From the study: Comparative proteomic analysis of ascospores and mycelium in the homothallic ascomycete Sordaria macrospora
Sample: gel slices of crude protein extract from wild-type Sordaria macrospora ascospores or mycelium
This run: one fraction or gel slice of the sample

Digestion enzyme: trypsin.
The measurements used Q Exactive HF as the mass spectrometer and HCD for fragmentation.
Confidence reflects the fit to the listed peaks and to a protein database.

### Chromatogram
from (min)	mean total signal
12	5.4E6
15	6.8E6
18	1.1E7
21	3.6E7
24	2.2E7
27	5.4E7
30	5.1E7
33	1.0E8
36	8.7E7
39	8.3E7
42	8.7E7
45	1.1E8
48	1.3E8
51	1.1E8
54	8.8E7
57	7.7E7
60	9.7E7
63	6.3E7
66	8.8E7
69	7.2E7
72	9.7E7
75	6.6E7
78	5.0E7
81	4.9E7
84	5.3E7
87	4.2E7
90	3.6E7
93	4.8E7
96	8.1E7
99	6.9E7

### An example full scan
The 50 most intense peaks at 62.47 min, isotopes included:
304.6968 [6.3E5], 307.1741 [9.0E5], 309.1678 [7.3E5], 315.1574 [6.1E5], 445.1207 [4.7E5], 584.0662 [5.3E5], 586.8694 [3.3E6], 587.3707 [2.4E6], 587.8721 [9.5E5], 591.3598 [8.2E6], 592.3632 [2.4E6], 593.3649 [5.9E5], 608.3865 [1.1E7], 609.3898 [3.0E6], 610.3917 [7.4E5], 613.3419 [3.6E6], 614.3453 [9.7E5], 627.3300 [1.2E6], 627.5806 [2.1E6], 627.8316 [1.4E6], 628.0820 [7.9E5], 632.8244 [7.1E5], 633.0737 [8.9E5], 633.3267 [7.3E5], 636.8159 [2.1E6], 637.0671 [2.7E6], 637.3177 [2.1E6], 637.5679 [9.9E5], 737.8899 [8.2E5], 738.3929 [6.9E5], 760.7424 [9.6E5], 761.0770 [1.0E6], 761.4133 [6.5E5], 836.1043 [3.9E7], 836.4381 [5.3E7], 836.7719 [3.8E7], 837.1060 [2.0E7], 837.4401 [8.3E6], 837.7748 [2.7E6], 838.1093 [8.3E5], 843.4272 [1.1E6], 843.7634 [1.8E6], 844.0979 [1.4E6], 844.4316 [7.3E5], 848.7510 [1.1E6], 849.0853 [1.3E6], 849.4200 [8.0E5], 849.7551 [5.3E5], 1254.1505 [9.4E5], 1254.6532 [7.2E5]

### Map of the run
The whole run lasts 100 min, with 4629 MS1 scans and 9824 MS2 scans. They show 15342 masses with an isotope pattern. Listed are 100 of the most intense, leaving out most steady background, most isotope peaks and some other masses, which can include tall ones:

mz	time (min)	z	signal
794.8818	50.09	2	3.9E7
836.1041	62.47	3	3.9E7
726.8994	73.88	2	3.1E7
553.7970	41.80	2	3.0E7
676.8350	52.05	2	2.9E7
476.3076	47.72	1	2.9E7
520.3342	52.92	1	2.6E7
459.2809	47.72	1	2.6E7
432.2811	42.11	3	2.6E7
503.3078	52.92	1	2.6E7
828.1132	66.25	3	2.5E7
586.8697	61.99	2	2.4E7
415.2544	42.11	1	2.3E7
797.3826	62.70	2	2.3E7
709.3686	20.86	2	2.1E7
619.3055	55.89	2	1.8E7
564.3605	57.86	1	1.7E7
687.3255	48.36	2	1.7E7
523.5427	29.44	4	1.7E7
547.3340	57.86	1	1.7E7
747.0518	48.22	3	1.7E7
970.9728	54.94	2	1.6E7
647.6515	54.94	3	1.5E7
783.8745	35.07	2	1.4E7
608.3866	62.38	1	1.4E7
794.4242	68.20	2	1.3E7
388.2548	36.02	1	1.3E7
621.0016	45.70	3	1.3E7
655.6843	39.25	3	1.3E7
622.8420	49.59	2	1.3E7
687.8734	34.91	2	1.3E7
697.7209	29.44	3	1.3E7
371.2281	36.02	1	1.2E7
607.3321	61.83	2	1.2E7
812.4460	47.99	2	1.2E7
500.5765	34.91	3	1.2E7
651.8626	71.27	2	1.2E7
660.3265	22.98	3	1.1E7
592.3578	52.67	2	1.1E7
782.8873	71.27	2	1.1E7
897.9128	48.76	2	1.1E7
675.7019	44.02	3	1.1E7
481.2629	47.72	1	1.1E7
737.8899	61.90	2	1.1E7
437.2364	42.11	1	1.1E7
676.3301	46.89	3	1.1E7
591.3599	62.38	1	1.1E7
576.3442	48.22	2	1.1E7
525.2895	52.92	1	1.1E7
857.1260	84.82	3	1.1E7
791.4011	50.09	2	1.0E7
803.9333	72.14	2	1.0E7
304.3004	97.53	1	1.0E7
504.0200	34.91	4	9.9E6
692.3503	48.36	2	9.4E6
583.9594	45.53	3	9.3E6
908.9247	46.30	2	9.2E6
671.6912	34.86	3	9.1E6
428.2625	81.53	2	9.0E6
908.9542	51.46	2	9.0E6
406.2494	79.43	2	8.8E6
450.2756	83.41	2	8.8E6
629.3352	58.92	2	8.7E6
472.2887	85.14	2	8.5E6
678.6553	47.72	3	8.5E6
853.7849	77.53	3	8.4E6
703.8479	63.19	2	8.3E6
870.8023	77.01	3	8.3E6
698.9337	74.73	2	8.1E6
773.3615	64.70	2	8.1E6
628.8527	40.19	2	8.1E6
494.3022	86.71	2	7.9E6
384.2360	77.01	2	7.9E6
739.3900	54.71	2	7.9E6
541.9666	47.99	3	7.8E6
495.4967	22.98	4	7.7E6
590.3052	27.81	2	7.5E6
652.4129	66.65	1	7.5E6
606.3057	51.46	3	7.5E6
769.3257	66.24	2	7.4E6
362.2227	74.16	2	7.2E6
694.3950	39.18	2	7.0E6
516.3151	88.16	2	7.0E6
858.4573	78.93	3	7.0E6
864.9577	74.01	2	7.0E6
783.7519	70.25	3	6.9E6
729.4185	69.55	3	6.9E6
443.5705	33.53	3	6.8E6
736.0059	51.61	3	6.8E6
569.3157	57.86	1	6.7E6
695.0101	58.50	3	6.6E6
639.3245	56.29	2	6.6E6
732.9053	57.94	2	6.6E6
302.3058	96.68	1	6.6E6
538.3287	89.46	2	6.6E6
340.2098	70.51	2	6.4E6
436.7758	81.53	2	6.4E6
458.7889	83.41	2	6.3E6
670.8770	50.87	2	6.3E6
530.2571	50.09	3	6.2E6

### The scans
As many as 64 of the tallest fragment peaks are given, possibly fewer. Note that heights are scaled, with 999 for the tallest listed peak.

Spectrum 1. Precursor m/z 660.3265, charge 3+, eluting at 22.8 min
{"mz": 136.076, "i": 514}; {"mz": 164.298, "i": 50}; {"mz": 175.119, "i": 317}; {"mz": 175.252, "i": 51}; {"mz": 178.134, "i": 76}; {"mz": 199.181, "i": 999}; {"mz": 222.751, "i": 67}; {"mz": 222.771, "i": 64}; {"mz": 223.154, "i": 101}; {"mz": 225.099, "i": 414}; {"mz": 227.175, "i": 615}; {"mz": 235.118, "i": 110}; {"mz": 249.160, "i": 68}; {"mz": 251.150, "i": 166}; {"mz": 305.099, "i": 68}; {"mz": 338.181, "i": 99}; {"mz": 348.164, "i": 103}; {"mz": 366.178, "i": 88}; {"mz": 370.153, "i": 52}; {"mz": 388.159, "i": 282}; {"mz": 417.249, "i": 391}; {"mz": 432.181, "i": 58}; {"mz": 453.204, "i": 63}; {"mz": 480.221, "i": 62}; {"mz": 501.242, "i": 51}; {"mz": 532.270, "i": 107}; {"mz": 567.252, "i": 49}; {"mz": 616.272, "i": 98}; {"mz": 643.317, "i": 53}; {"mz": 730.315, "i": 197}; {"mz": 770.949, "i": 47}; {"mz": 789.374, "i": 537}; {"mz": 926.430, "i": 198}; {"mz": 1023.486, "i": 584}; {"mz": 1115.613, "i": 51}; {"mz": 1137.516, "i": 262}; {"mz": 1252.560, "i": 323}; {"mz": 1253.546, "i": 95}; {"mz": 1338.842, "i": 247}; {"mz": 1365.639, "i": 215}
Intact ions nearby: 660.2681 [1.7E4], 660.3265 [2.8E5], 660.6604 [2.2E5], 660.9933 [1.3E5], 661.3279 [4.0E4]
Annotation:
y1 +R	175.12
y3 +IE	417.25
y4 +D	532.27
y6 +EQ	789.37
y7 +H	926.43
y8 +P	1023.49
y9 +N	1137.52
y10 +D	1252.56
y11 +L	1365.64
b2 +IL	227.18
y5-NH3	643.32
a2	199.18
int HL-CO	223.15
int SH	225.10
int PH	235.12
int HL	251.15
int SHL	338.18
int HLD	366.18
int YSH-H2O	370.15
int YSH	388.16
int HLDN	480.22
int LYSH	501.24
imm(Y)	136.08
Candidate peptides:
* ILYSHLDNPHEQDIER - 0.99

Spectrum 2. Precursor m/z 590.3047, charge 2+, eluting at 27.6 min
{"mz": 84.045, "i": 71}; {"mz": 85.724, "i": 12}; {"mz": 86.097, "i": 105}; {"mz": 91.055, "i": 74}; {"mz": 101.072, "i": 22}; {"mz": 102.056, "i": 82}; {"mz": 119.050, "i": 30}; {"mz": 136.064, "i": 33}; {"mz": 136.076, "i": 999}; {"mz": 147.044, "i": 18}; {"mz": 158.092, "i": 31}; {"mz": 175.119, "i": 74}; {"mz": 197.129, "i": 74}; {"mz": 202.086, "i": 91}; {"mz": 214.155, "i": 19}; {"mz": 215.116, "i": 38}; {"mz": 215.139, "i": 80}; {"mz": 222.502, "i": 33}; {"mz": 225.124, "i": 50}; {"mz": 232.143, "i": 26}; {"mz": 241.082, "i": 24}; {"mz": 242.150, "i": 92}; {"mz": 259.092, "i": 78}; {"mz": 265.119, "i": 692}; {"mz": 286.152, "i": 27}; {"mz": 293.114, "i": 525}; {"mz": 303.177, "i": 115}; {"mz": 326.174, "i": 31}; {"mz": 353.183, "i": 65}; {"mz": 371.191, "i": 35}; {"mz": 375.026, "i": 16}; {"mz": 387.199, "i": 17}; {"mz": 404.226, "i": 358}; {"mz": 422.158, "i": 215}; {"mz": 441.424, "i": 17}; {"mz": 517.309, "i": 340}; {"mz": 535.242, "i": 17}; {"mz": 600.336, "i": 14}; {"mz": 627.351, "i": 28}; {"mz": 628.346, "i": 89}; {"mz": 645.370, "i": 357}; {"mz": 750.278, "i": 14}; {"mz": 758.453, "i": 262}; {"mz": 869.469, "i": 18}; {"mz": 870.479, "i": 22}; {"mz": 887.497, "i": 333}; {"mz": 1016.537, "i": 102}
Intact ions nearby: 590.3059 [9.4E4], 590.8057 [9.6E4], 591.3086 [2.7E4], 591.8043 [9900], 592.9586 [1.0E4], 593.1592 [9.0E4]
Annotation:
y1 +R	175.12
y2 +G	232.14
y3 +A	303.18
y4 +T	404.23
y5 +I	517.31
y6 +Q	645.37
y7 +L	758.45
y8 +E	887.50
y9 +E	1016.54
b2 +YE	293.11
b3 +E	422.16
b4 +L	535.24
y1-NH3	158.09
y2-NH3	215.12
y3-NH3	286.15
y4-NH3	387.20
y6-NH3	628.35
y8-NH3	870.48
a2	265.12
int IT-H2O	197.13
int LQ-CO	214.16
int IT	215.14
int EE-H2O	241.08
int LQ	242.15
int EE	259.09
int ELQ-H2O	353.18
int ELQ	371.19
imm(E-H2O)	84.05
imm(L/I)	86.10
imm(Q)	101.07
imm(E)	102.06
imm(Y)	136.08
Candidate peptides:
* YEELQITAGR - 0.99

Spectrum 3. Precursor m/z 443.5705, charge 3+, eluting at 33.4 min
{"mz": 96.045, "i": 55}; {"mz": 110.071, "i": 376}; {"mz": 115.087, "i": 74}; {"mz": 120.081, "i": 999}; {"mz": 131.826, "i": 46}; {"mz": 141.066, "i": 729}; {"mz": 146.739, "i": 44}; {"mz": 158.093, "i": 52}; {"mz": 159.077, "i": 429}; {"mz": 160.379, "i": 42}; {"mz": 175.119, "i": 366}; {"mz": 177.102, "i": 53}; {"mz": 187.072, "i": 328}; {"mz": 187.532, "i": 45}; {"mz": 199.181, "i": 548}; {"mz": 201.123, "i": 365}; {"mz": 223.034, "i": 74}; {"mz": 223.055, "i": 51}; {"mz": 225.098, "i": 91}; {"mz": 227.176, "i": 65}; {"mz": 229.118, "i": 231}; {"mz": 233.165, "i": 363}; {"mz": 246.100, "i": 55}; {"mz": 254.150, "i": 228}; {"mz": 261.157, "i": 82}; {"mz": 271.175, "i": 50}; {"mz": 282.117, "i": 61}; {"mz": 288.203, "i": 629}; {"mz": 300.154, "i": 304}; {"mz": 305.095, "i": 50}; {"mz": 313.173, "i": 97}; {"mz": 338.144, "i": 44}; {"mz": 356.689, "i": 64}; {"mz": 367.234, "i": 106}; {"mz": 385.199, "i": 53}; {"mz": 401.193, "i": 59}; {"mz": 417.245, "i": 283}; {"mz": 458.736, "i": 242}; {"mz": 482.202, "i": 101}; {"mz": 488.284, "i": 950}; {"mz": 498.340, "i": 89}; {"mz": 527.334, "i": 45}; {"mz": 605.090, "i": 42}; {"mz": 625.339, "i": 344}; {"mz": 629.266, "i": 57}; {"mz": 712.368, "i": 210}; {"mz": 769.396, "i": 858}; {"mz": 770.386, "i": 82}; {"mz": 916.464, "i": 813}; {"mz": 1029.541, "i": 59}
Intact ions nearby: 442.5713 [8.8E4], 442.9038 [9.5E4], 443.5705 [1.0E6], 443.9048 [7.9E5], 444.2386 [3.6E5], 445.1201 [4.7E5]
Annotation:
y1 +R	175.12
y2 +L	288.20
y3 +E	417.25
y4 +A	488.28
y5 +H	625.34
y5++	313.17
y6 +S	712.37
y6++	356.69
y7 +G	769.40
y7++	385.20
y8 +F	916.46
y8++	458.74
y9 +I	1029.54
b2 +AD	187.07
b3 +L	300.15
y1-NH3	158.09
y2-NH3	271.18
a2	159.08
int LI-CO	199.18
int DL-CO	201.12
int SH	225.10
int LI	227.18
int DL	229.12
int IF-CO	233.17
int IF	261.16
int GSH	282.12
int HAE	338.14
imm(H)	110.07
imm(F)	120.08
Candidate peptides:
* ADLIFGSHAELR - 0.99

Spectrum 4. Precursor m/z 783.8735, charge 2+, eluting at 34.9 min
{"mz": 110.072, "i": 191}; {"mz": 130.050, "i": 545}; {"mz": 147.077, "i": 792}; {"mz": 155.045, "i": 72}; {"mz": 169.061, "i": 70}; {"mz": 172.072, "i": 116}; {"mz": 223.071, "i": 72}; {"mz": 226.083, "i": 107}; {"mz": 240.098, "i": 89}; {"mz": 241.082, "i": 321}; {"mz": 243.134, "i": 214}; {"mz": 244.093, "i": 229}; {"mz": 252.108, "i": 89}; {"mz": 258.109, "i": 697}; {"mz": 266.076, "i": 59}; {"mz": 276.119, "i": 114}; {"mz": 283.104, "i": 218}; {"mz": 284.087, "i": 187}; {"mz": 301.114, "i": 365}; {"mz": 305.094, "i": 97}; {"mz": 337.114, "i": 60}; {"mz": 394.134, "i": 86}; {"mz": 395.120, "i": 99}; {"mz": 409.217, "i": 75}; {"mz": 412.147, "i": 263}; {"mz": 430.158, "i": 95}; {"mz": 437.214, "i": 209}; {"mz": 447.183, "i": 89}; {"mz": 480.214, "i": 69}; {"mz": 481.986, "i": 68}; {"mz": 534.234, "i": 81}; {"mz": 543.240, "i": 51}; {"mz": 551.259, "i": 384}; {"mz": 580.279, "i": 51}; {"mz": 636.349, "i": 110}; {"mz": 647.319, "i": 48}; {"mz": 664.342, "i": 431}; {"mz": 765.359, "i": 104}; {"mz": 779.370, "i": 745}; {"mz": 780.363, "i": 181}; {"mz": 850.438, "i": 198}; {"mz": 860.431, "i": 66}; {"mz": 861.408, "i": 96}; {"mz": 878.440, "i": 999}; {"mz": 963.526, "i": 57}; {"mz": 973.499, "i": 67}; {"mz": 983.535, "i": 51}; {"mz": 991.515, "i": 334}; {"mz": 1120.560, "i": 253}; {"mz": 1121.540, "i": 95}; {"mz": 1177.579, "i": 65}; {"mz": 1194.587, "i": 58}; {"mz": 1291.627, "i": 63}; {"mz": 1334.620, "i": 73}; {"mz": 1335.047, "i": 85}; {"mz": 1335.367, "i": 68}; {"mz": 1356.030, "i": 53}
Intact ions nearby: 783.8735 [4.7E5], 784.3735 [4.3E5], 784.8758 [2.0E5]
Annotation:
y1 +Q	147.08
y2 +E	276.12
y4 +GN	447.18
b4	437.21
b5 +N	551.26
b6 +I	664.34
b7 +D	779.37
b8 +V	878.44
b9 +L	991.52
b10 +E	1120.56
b11 +G	1177.58
b12 +N	1291.63
y1-NH3	130.05
y2-H2O	258.11
y4-NH3	430.16
b5-NH3	534.23
b6-NH3	647.32
b8-H2O	860.43
b8-NH3	861.41
a4	409.22
a6	636.35
a8	850.44
a9	963.53
int GN	172.07
int NE-H2O	226.08
int LE	243.13
int NE	244.09
int HN	252.11
int EGN-H2O	283.10
int EGN	301.11
imm(H)	110.07
Candidate peptides:
* LGEHNIDVLEGNEQ - 0.99

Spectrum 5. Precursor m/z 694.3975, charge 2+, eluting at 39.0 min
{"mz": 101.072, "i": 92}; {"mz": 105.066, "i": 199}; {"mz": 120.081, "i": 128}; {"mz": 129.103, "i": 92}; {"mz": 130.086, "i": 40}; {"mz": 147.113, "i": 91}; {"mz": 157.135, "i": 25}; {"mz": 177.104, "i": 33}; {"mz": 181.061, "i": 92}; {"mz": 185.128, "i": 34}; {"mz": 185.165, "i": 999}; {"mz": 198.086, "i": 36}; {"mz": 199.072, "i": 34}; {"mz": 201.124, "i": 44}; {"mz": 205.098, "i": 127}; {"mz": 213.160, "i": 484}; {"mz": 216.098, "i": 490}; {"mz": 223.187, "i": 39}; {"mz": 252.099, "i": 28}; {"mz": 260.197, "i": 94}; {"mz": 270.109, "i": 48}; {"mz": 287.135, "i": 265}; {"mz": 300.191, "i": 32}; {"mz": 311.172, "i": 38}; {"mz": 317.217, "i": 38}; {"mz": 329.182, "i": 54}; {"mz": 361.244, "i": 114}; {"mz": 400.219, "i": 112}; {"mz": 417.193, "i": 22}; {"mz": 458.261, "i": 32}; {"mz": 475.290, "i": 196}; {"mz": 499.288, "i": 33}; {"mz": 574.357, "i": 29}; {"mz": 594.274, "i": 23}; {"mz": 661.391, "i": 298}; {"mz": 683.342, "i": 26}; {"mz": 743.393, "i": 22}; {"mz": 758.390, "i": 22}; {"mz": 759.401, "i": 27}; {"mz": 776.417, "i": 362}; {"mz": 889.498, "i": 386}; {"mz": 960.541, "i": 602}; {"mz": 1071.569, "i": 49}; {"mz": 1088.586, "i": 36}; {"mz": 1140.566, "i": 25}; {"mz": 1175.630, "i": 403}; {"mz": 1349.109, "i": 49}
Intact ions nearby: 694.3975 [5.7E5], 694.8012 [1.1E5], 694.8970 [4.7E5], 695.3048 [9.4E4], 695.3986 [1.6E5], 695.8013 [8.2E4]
Annotation:
y1 +K	147.11
y2 +L	260.20
y3 +T	361.24
y4 +N	475.29
y5 +V	574.36
y6 +S	661.39
y7 +D	776.42
y8 +L	889.50
y9 +A	960.54
y10 +Q	1088.59
y11 +S	1175.63
b2 +VL	213.16
b3 +S	300.19
b5 +QA	499.29
y1-H2O	129.10
y1-NH3	130.09
y4-NH3	458.26
y10-NH3	1071.57
a2	185.17
int AL-CO	157.14
int AL	185.13
int SQ-H2O	198.09
int LS	201.12
int SQ	216.10
int SQA	287.14
int LSQ-H2O	311.17
int LSQ	329.18
int LSQA	400.22
imm(Q)	101.07
Candidate peptides:
* VLSQALDSVNTLK - 0.99

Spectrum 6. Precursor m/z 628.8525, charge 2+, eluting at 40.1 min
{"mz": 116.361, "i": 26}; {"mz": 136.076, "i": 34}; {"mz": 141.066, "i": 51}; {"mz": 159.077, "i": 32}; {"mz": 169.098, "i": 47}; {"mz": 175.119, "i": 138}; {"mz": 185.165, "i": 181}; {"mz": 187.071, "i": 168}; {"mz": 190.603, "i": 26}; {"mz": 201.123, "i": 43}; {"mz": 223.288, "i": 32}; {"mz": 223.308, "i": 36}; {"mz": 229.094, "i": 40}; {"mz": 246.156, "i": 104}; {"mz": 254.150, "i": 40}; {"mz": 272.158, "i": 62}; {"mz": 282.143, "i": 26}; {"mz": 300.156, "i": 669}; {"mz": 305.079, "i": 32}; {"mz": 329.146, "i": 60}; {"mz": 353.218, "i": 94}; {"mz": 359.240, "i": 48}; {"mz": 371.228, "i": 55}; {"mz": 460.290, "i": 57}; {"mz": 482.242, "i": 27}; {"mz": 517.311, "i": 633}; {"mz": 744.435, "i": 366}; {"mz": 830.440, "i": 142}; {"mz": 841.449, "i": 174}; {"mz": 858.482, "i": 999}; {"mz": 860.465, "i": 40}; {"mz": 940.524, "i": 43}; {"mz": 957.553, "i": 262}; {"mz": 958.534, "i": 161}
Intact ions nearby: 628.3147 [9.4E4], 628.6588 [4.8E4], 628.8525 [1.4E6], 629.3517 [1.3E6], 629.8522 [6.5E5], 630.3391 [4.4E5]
Annotation:
y1 +R	175.12
y2 +A	246.16
y3 +I	359.24
y4 +T	460.29
y5 +G	517.31
y7 +NL	744.44
y8 +N	858.48
y9 +V	957.55
b2 +AD	187.07
b3 +L	300.16
y8-NH3	841.45
y9-NH3	940.52
b3-H2O	282.14
a2	159.08
a3	272.16
int NN	229.09
Candidate peptides:
* ADLVNNLGTIAR - 0.99

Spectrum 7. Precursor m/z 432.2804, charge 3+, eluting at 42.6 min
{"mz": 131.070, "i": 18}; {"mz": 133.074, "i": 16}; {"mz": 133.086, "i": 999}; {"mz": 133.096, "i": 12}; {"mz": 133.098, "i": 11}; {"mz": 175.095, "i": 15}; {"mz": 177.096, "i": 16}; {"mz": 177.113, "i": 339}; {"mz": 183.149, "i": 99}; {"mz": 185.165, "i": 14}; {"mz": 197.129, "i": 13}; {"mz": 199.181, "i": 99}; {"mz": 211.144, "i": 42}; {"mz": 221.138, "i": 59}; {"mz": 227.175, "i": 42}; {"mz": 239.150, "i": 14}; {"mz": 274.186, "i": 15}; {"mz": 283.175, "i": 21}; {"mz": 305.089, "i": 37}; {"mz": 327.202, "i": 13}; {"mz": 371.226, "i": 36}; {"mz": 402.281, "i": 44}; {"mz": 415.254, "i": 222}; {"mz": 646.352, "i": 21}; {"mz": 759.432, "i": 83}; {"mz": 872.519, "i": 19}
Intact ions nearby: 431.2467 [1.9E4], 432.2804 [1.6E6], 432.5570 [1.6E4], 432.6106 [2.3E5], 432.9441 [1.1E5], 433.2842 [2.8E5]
Annotation:
y3 +VRK	402.28
y5 +ED	646.35
y6 +I	759.43
y7 +I	872.52
b2 +II	227.18
a2	199.18
Candidate peptides:
* IIVPIIEDVRK - 0.90

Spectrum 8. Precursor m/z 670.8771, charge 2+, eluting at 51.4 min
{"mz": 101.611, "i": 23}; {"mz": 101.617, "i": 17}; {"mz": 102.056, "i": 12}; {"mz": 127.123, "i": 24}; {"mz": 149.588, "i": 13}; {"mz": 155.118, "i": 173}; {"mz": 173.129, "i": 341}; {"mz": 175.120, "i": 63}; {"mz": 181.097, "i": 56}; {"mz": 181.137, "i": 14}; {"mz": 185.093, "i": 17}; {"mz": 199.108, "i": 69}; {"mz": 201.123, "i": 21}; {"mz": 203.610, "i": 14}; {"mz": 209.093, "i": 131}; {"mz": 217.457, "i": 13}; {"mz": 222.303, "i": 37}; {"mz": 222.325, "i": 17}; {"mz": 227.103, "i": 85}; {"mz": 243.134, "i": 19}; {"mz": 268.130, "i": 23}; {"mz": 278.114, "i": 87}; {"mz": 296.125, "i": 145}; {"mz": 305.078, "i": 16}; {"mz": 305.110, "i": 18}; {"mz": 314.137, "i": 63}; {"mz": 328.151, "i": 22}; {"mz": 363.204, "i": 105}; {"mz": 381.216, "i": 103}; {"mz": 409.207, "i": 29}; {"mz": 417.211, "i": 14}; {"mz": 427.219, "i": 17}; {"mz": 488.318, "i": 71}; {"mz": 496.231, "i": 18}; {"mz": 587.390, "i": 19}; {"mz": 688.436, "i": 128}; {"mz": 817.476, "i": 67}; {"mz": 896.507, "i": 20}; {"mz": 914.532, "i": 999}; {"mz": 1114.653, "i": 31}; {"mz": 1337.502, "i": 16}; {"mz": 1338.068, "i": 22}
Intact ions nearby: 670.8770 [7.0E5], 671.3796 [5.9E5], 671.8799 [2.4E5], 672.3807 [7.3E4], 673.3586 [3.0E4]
Annotation:
y1 +R	175.12
y4 +SIL	488.32
y5 +V	587.39
y6 +T	688.44
y7 +E	817.48
y8 +P	914.53
y10 +SI	1114.65
b2 +EP	227.10
b3 +S	314.14
b4 +I	427.22
y8-H2O	896.51
b2-H2O	209.09
b3-H2O	296.13
b4-H2O	409.21
a1	102.06
a2	199.11
int SI-CO	173.13
int PS	185.09
int SI	201.12
int PET	328.15
Candidate peptides:
* EPSIPETVSILR - 0.99

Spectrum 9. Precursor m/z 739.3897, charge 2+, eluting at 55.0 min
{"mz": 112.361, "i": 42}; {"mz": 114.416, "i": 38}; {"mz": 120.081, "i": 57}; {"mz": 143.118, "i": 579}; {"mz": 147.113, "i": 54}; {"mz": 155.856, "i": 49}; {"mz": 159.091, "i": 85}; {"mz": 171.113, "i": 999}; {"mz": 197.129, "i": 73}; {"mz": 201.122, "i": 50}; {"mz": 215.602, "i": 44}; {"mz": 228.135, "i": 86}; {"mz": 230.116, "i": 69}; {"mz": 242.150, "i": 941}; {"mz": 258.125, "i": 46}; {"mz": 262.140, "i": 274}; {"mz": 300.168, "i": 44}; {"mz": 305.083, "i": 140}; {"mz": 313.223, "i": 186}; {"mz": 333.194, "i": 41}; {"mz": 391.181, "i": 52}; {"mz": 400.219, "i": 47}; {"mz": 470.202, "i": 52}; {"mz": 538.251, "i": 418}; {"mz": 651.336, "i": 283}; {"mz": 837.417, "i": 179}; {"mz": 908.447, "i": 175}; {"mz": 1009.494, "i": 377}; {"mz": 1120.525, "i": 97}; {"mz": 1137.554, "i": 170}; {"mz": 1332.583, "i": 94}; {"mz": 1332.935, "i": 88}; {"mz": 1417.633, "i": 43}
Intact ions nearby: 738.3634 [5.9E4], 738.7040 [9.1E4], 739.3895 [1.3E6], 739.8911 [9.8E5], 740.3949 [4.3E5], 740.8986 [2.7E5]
Annotation:
y1 +K	147.11
y2 +D	262.14
y3 +E	391.18
y4 +F	538.25
y5 +I	651.34
y6 +W	837.42
y7 +A	908.45
y8 +T	1009.49
y9 +Q	1137.55
b2 +VA	171.11
b3 +A	242.15
y9-NH3	1120.53
a2	143.12
int VQ	228.14
int QT	230.12
int AW	258.13
int WI	300.17
int AVQT	400.22
imm(F)	120.08
imm(W)	159.09
Candidate peptides:
* VAAVQTAWIFEDK - 0.99

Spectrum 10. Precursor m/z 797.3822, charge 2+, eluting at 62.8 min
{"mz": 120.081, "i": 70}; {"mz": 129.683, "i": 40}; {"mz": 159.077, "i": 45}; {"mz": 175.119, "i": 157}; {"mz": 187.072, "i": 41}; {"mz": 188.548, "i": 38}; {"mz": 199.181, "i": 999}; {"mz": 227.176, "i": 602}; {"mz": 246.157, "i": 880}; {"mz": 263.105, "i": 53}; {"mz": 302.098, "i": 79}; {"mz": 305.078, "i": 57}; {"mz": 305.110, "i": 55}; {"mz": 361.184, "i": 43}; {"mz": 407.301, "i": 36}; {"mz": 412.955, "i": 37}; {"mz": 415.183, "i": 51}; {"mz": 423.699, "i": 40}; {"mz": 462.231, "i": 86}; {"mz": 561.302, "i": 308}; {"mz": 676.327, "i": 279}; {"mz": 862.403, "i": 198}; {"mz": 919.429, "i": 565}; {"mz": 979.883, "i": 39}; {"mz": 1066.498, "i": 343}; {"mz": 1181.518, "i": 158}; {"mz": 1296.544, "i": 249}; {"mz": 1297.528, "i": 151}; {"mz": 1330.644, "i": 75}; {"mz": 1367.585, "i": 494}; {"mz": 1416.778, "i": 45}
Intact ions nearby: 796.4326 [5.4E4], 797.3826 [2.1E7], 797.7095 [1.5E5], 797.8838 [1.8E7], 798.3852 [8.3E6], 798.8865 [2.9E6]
Annotation:
y1 +R	175.12
y2 +A	246.16
y3 +D	361.18
y4 +T	462.23
y5 +V	561.30
y6 +D	676.33
y7 +W	862.40
y8 +G	919.43
y9 +F	1066.50
y10 +D	1181.52
y11 +D	1296.54
y12 +A	1367.59
b2 +IL	227.18
a2	199.18
int AD-CO	159.08
int AD	187.07
int DF	263.11
int ADD	302.10
int LADD	415.18
imm(F)	120.08
Candidate peptides:
* ILADDFGWDVTDAR - 0.99

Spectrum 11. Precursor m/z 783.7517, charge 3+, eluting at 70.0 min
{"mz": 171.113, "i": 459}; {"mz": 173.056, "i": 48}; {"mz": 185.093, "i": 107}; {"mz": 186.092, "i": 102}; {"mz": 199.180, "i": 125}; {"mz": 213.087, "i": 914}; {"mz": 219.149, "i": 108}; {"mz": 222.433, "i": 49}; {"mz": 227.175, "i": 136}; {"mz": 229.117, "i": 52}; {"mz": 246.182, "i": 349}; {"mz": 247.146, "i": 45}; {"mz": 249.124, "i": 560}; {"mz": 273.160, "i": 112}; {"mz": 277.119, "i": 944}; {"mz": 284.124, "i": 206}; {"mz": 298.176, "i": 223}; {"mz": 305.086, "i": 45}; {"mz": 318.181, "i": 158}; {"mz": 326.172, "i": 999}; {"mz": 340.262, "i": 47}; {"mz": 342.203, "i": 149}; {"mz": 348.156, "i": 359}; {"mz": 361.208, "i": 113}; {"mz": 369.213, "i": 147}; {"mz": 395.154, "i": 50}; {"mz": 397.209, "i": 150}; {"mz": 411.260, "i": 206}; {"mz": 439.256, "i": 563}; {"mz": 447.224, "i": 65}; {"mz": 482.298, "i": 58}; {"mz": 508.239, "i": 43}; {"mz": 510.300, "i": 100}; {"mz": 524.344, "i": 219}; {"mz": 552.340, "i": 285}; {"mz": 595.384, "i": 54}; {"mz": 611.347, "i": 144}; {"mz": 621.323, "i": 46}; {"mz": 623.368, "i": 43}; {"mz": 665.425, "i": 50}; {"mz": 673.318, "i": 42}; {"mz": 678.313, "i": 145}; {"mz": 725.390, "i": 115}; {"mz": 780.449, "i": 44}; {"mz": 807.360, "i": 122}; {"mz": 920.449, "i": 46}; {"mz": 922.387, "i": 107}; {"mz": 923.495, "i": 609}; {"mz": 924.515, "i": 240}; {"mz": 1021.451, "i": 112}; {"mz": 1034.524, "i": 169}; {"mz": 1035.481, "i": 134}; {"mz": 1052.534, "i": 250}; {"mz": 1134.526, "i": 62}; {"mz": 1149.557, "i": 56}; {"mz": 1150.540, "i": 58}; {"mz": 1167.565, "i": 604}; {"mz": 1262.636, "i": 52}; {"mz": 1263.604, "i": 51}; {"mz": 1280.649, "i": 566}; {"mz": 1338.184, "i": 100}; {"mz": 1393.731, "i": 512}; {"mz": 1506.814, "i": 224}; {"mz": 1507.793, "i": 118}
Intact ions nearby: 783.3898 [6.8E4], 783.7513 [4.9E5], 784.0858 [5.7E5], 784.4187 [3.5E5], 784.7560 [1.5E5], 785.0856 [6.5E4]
Annotation:
y2 +VK	246.18
y3 +D	361.21
y5 +HL	611.35
y6 +N	725.39
y8 +PT	923.50
y9 +E	1052.53
y10 +D	1167.57
y11 +L	1280.65
y12 +L	1393.73
y13 +L	1506.81
b2 +AV	171.11
b3 +F	318.18
b4 +E	447.22
y9-H2O	1034.52
y10-H2O	1149.56
y10-NH3	1150.54
y11-H2O	1262.64
int APD	284.12
int PDI	326.17
int ILL	340.26
int DIL	342.20
int FEA	348.16
int APDI	397.21
int PDIL	439.26
int PDILL	552.34
int PDILLL	665.43
Candidate peptides:
* AVFEAPDILLLDEPTNHLDVK - 0.99

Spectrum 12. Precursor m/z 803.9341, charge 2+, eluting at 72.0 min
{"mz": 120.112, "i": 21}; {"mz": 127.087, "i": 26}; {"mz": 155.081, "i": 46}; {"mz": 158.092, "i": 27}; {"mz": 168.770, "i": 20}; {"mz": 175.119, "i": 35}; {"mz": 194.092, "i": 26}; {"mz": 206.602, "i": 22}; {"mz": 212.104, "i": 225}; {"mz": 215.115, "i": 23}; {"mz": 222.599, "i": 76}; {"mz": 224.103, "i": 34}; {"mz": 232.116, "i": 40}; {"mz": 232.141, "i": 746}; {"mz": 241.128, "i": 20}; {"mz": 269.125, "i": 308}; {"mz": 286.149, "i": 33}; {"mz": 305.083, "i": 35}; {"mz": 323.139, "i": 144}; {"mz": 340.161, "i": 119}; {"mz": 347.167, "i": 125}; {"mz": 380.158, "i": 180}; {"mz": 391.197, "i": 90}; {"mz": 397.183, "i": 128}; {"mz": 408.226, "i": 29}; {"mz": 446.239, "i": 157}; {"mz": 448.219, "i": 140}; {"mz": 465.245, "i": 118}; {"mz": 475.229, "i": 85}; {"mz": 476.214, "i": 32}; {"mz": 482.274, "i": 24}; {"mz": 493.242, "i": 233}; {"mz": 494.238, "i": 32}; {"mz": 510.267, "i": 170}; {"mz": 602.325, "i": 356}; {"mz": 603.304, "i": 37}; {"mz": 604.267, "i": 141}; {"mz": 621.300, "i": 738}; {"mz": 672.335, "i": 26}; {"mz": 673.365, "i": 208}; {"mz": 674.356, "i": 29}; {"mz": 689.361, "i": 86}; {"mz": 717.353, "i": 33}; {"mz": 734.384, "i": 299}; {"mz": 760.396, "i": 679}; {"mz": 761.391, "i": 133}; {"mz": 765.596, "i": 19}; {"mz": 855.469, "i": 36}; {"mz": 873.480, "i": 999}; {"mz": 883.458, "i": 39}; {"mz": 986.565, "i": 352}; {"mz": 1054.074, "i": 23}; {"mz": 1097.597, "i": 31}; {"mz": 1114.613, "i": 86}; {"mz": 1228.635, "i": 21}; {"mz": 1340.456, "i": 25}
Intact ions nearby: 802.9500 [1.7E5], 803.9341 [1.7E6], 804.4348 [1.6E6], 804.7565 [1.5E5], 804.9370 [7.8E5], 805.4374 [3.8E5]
Annotation:
y1 +R	175.12
y2 +G	232.14
y3 +D	347.17
y4 +V	446.24
y6 +GV	602.33
y7 +A	673.37
y8 +S	760.40
y9 +L	873.48
y10 +I	986.57
y11 +Q	1114.61
b5	493.24
b6 +Q	621.30
b7 +I	734.38
y1-NH3	158.09
y2-NH3	215.12
y9-H2O	855.47
y11-NH3	1097.60
b5-H2O	475.23
b5-NH3	476.21
b6-NH3	604.27
b7-NH3	717.35
a5	465.25
int GP-CO	127.09
int GP	155.08
int PN	212.10
int GPN	269.13
int PNQ	340.16
int GPNQ	397.18
Candidate peptides:
* (pyro)-QLGPNQILSAGVVDGR - 0.99

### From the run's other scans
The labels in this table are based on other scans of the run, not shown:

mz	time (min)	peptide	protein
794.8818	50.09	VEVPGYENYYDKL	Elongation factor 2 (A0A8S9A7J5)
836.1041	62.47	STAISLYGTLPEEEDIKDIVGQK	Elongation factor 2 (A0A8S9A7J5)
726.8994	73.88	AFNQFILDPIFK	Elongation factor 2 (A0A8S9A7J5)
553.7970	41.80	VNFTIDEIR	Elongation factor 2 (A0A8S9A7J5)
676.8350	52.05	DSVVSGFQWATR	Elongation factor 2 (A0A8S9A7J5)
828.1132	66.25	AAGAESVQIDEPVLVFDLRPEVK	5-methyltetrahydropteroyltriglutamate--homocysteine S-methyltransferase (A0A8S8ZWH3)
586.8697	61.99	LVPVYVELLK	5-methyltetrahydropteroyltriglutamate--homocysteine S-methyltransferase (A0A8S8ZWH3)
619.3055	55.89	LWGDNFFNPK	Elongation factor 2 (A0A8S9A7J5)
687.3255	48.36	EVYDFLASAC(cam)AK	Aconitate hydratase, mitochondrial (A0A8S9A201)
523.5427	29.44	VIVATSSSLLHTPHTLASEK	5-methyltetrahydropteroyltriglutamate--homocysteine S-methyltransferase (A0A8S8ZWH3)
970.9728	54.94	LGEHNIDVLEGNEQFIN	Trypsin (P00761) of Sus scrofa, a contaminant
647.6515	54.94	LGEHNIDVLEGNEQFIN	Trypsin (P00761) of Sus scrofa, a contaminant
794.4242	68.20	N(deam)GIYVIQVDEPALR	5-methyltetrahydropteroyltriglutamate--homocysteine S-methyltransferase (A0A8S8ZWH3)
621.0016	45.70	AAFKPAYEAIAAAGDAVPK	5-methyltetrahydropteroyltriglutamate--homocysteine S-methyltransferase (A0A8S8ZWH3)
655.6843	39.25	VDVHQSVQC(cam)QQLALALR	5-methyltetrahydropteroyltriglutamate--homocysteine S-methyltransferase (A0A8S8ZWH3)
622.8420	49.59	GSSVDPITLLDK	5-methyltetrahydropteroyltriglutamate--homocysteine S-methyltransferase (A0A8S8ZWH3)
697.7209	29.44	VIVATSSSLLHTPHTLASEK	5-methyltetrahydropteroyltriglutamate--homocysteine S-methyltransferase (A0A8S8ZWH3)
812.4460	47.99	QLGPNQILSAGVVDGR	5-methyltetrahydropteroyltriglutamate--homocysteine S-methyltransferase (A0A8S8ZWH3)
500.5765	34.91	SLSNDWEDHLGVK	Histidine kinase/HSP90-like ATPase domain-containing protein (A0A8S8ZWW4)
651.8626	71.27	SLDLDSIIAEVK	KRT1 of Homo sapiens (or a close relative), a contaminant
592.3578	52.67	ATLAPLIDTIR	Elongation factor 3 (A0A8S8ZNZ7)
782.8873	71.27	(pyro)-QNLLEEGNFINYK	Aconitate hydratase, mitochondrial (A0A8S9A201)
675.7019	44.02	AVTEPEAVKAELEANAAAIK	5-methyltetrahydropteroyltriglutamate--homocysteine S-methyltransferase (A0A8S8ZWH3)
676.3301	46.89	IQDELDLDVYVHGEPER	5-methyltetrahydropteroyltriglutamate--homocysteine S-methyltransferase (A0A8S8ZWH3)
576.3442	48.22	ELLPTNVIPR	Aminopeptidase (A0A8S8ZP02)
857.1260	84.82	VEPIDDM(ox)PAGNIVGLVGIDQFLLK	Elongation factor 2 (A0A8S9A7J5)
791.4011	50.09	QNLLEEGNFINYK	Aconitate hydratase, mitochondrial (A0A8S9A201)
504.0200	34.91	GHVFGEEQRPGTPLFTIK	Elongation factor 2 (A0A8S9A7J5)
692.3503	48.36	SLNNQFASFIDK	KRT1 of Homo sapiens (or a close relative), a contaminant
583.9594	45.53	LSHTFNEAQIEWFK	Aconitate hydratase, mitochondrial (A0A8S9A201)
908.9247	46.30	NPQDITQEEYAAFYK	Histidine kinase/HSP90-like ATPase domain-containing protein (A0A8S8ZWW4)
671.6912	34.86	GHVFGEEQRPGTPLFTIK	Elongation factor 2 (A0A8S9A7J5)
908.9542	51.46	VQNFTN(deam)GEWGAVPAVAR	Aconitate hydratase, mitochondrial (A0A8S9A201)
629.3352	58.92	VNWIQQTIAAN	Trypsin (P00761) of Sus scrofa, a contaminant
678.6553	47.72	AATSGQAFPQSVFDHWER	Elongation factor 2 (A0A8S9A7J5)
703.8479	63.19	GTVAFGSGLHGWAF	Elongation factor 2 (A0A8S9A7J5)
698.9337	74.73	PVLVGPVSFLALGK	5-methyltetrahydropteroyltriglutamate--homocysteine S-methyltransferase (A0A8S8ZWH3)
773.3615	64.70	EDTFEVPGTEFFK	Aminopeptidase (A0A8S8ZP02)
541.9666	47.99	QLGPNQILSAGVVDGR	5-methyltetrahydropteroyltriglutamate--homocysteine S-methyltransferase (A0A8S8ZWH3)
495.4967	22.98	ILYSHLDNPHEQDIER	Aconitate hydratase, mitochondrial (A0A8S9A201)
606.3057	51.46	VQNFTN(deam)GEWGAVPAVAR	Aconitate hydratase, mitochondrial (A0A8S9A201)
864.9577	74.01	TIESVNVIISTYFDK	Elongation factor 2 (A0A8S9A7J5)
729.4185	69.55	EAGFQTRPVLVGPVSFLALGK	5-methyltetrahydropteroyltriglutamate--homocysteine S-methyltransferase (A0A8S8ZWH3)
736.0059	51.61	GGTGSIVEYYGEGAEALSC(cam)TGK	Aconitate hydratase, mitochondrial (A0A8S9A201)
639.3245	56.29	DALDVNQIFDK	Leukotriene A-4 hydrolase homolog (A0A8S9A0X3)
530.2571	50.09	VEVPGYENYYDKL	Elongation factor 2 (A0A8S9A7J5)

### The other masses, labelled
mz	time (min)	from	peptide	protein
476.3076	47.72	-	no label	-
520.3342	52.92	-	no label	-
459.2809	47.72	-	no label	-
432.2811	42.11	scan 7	IIVPIIEDVRK	Histidine biosynthesis trifunctional protein (A0A8S8ZWA6)
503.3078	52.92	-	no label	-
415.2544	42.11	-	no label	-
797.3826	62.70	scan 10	ILADDFGWDVTDAR	Elongation factor 2 (A0A8S9A7J5)
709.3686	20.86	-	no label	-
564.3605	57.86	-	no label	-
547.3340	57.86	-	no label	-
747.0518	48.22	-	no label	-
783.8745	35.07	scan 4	LGEHNIDVLEGNEQ	Trypsin (P00761) of Sus scrofa, a contaminant
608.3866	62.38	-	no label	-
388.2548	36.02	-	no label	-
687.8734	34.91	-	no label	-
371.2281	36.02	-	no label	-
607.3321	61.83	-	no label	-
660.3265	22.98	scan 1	ILYSHLDNPHEQDIER	Aconitate hydratase, mitochondrial (A0A8S9A201)
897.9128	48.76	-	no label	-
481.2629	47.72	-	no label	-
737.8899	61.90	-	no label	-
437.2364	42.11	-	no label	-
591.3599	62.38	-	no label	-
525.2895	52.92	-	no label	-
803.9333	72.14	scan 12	(pyro)-QLGPNQILSAGVVDGR	5-methyltetrahydropteroyltriglutamate--homocysteine S-methyltransferase (A0A8S8ZWH3)
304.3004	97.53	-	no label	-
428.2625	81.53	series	probably a PEG-type polymer or detergent, one of a series with steps of C2H4O	-
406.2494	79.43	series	probably a PEG-type polymer or detergent, one of a series with steps of C2H4O	-
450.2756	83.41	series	probably a PEG-type polymer or detergent, one of a series with steps of C2H4O	-
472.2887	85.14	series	probably a PEG-type polymer or detergent, one of a series with steps of C2H4O	-
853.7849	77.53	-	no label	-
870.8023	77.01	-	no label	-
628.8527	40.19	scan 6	ADLVNNLGTIAR	Histidine kinase/HSP90-like ATPase domain-containing protein (A0A8S8ZWW4)
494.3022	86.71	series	probably a PEG-type polymer or detergent, one of a series with steps of C2H4O	-
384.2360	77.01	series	probably a PEG-type polymer or detergent, one of a series with steps of C2H4O	-
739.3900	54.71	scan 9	VAAVQTAWIFEDK	Aminopeptidase (A0A8S8ZP02)
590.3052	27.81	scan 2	YEELQITAGR	KRT1 of Homo sapiens (or a close relative), a contaminant
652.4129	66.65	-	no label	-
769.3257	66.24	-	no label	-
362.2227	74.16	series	probably a PEG-type polymer or detergent, one of a series with steps of C2H4O	-
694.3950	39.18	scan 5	VLSQALDSVNTLK	Leukotriene A-4 hydrolase homolog (A0A8S9A0X3)
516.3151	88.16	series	probably a PEG-type polymer or detergent, one of a series with steps of C2H4O	-
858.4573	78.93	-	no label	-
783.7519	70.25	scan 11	AVFEAPDILLLDEPTNHLDVK	Elongation factor 3 (A0A8S8ZNZ7)
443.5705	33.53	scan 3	ADLIFGSHAELR	katG
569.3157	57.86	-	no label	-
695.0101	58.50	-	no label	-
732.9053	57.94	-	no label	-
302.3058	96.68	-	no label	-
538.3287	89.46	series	probably a PEG-type polymer or detergent, one of a series with steps of C2H4O	-
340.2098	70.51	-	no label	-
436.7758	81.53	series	probably a PEG-type polymer or detergent, one of a series with steps of C2H4O	-
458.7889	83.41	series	probably a PEG-type polymer or detergent, one of a series with steps of C2H4O	-
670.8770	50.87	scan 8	EPSIPETVSILR	Clp R domain-containing protein (A0A8S8ZQW4)

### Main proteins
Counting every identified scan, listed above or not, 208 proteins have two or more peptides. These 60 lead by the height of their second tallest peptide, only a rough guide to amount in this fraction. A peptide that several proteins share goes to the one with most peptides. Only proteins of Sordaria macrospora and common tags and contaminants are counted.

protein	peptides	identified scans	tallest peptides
Elongation factor 2 (SMACR_00852, A0A8S9A7J5)	55	236	6.8E7 3.9E7 3.9E7
5-methyltetrahydropteroyltriglutamate--homocysteine S-methyltransferase (SMACR_05345, A0A8S8ZWH3)	54	173	2.5E7 2.4E7 1.7E7
Trypsin (P00761, Sus scrofa), a common contaminant	7	22	1.6E7 1.4E7 8.7E6
Histidine kinase/HSP90-like ATPase domain-containing protein (SMACR_04445, A0A8S8ZWW4)	32	87	2.4E7 1.2E7 9.2E6
Aconitate hydratase, mitochondrial (SMACR_03518, A0A8S9A201)	35	125	1.7E7 1.1E7 1.1E7
Keratin, type II cytoskeletal 1 (KRT1, P04264, Homo sapiens), a common contaminant	26	60	1.2E7 9.4E6 7.5E6
Aminopeptidase (SMACR_00380, A0A8S8ZP02)	50	128	1.1E7 8.1E6 7.9E6
Elongation factor 3 (SMACR_03040, A0A8S8ZNZ7)	38	94	1.1E7 6.9E6 5.5E6
Leukotriene A-4 hydrolase homolog (SMACR_09169, A0A8S9A0X3)	32	59	7.0E6 6.6E6 5.9E6
Catalase-peroxidase (katG, A0A8S8ZXI8)	21	44	6.8E6 5.5E6 4.9E6
Clp R domain-containing protein (SMACR_08097, A0A8S8ZQW4)	32	67	6.3E6 5.1E6 4.9E6
Eukaryotic translation initiation factor 3 subunit C (NIP1, A0A8S8ZJD4)	27	50	5.7E6 5.1E6 4.6E6
Heat shock protein Hsp88 (SMACR_01721, A0A8S8ZYJ1)	27	70	5.4E6 4.9E6 4.1E6
Polyadenylate-binding protein (SMACR_03445, A0A8S8ZXM2)	17	32	5.0E6 4.9E6 4.6E6
CDC48 protein (SMACR_00109, A0A8S8ZNS3)	29	49	4.0E6 4.0E6 3.9E6
Ribosome-associated complex subunit SSZ1 (SMACR_01370, A0A8S8ZW18)	14	25	4.6E6 3.6E6 1.3E6
Keratin, type I cytoskeletal 9 (KRT9, P35527, Homo sapiens), a common contaminant	17	26	5.7E6 3.3E6 2.2E6
Probable endonuclease LCL3 (SMACR_05033, A0A8S9A2R0)	26	39	3.2E6 3.2E6 2.7E6
Eukaryotic translation initiation factor 3 subunit B (PRT1, A0A8S9A3D2)	24	41	4.0E6 3.1E6 3.0E6
glutamate--tRNA ligase (SMACR_05130, A0A8S8ZMM9)	13	21	2.5E6 2.4E6 1.6E6
Eukaryotic translation initiation factor 3 subunit D (SMACR_00329, A0A8S9A703)	8	11	2.7E6 2.4E6 2.4E6
Carrier domain-containing protein (SMACR_07671, A0A8S9A141)	30	49	3.8E6 2.1E6 1.7E6
Alpha-1,4 glucan phosphorylase (SMACR_09126, A0A8S8ZGG3)	24	37	2.8E6 2.1E6 1.7E6
laccase (SMACR_03641, A0A8S8ZFG7)	8	13	4.1E6 2.1E6 1.7E6
Keratin, type II cytoskeletal 2 epidermal (KRT2, P35908, Homo sapiens), a common contaminant	13	22	2.7E6 2.0E6 1.9E6
leucine--tRNA ligase (SMACR_08166, A0A8S8ZKG9)	21	32	1.9E6 1.9E6 1.5E6
Transketolase-like pyrimidine-binding domain-containing protein (SMACR_04160, A0A8S8ZP83)	13	28	3.1E6 1.7E6 1.2E6
C-1-tetrahydrofolate synthase, cytoplasmic (SMACR_06300, A0A8S9A023)	24	36	1.9E6 1.6E6 1.5E6
Valine--tRNA ligase, mitochondrial (SMACR_05409, A0A8S8ZMW2)	19	31	2.2E6 1.6E6 1.3E6
1,4-alpha-glucan-branching enzyme (SMACR_04163, A0A8S8ZS78)	17	25	1.8E6 1.6E6 1.0E6
Phosphoribosylglycinamide synthetase C-domain domain-containing protein (SMACR_02248, A0A8S8ZEJ9)	7	10	1.9E6 1.6E6 1.3E6
Histidine biosynthesis trifunctional protein (SMACR_02870, A0A8S8ZWA6)	17	20	2.6E7 1.5E6 1.1E6
Alanine--tRNA ligase (ALA1, A0A8S8ZG11)	31	43	1.7E6 1.4E6 1.3E6
threonine--tRNA ligase (SMACR_03505, A0A8S8ZFC1)	15	21	1.3E6 1.3E6 1.1E6
Uncharacterized protein (SMACR_12071, A0A8S8ZY69)	19	25	1.5E6 1.2E6 1.1E6
Pyruvate carboxylase (SMACR_05967, A0A8S8ZUM7)	19	23	1.2E6 1.2E6 7.9E5
Clp ATPase C-terminal domain-containing protein (SMACR_05731, A0A8S8ZH05)	13	17	1.2E6 1.2E6 7.5E5
Glutamine synthetase (SMACR_07837, A0A8S8ZSJ5)	13	16	2.7E6 1.2E6 1.2E6
Importin N-terminal domain-containing protein (SMACR_02502, A0A8S8ZG42)	19	26	1.2E6 1.1E6 1.0E6
Protein transport protein SEC23 (SMACR_04008, A0A8S8ZPE0)	10	11	1.1E6 1.1E6 6.6E5
Peroxisomal hydratase-dehydrogenase-epimerase (SMACR_09269, A0A8S8ZHD1)	18	25	1.2E6 1.0E6 9.5E5
Keratin, type I cytoskeletal 14 (KRT14, P02533, Homo sapiens), a common contaminant	9	12	1.0E6 9.6E5 5.7E5
Alpha-aminoadipate reductase (SMACR_01210, A0A8S8ZNX2)	21	27	1.2E6 9.2E5 6.3E5
Protein transport protein SEC24 (SMACR_03493, A0A8S8ZGI0)	13	14	1.1E6 9.0E5 8.1E5
glutamine--fructose-6-phosphate transaminase (isomerizing) (SMACR_00314, A0A8S9A5X9)	10	15	1.3E6 8.7E5 8.1E5
FAD-binding PCMH-type domain-containing protein (SMACR_07193, A0A8S8ZNW0)	9	12	9.6E5 8.7E5 8.3E5
26S proteasome regulatory subunit RPN1 (SMACR_04798, A0A8S9A7L0)	18	27	1.5E6 8.5E5 8.0E5
NMDA receptor-regulated protein 1 (SMACR_03026, A0A8S8ZTY5)	5	6	9.2E5 8.4E5 4.9E5
Keratin, type I cytoskeletal 10 (KRT10, P13645, Homo sapiens), a common contaminant	15	22	5.1E6 8.3E5 8.2E5
Ubiquitin-activating enzyme E1 1 (SMACR_01774, A0A8S9A3E3)	20	31	1.0E6 8.0E5 7.1E5
Uncharacterized protein (SMACR_08461, A0A8S8ZEN4)	11	15	9.2E5 7.9E5 7.8E5
Mannosyl-oligosaccharide glucosidase (SMACR_02453, A0A8S8ZVH8)	12	14	8.6E5 7.4E5 3.2E5
glutamine--tRNA ligase (SMACR_03036, A0A8S8ZTZ8)	8	9	8.1E5 7.3E5 4.4E5
Coatomer subunit beta (SMACR_07343, A0A8S8ZH61)	18	23	1.2E6 7.1E5 5.6E5
Elongation factor 1-alpha (SMACR_03426, A0A8S8ZCE2)	6	9	1.1E6 6.9E5 5.8E5
NAD-specific glutamate dehydrogenase (SMACR_01896, A0A8S8ZTD9)	17	24	2.1E6 6.7E5 4.8E5
Importin N-terminal domain-containing protein (SMACR_03526, A0A8S9A677)	15	20	1.0E6 6.7E5 4.7E5
Presequence protease, mitochondrial (SMACR_03974, A0A8S9A2H5)	9	10	7.7E5 6.7E5 5.2E5
cysteine--tRNA ligase (SMACR_03362, A0A8S8ZV43)	11	14	2.1E6 6.6E5 5.8E5
Importin N-terminal domain-containing protein (SMACR_04482, A0A8S9A044)	12	13	6.8E5 6.6E5 6.1E5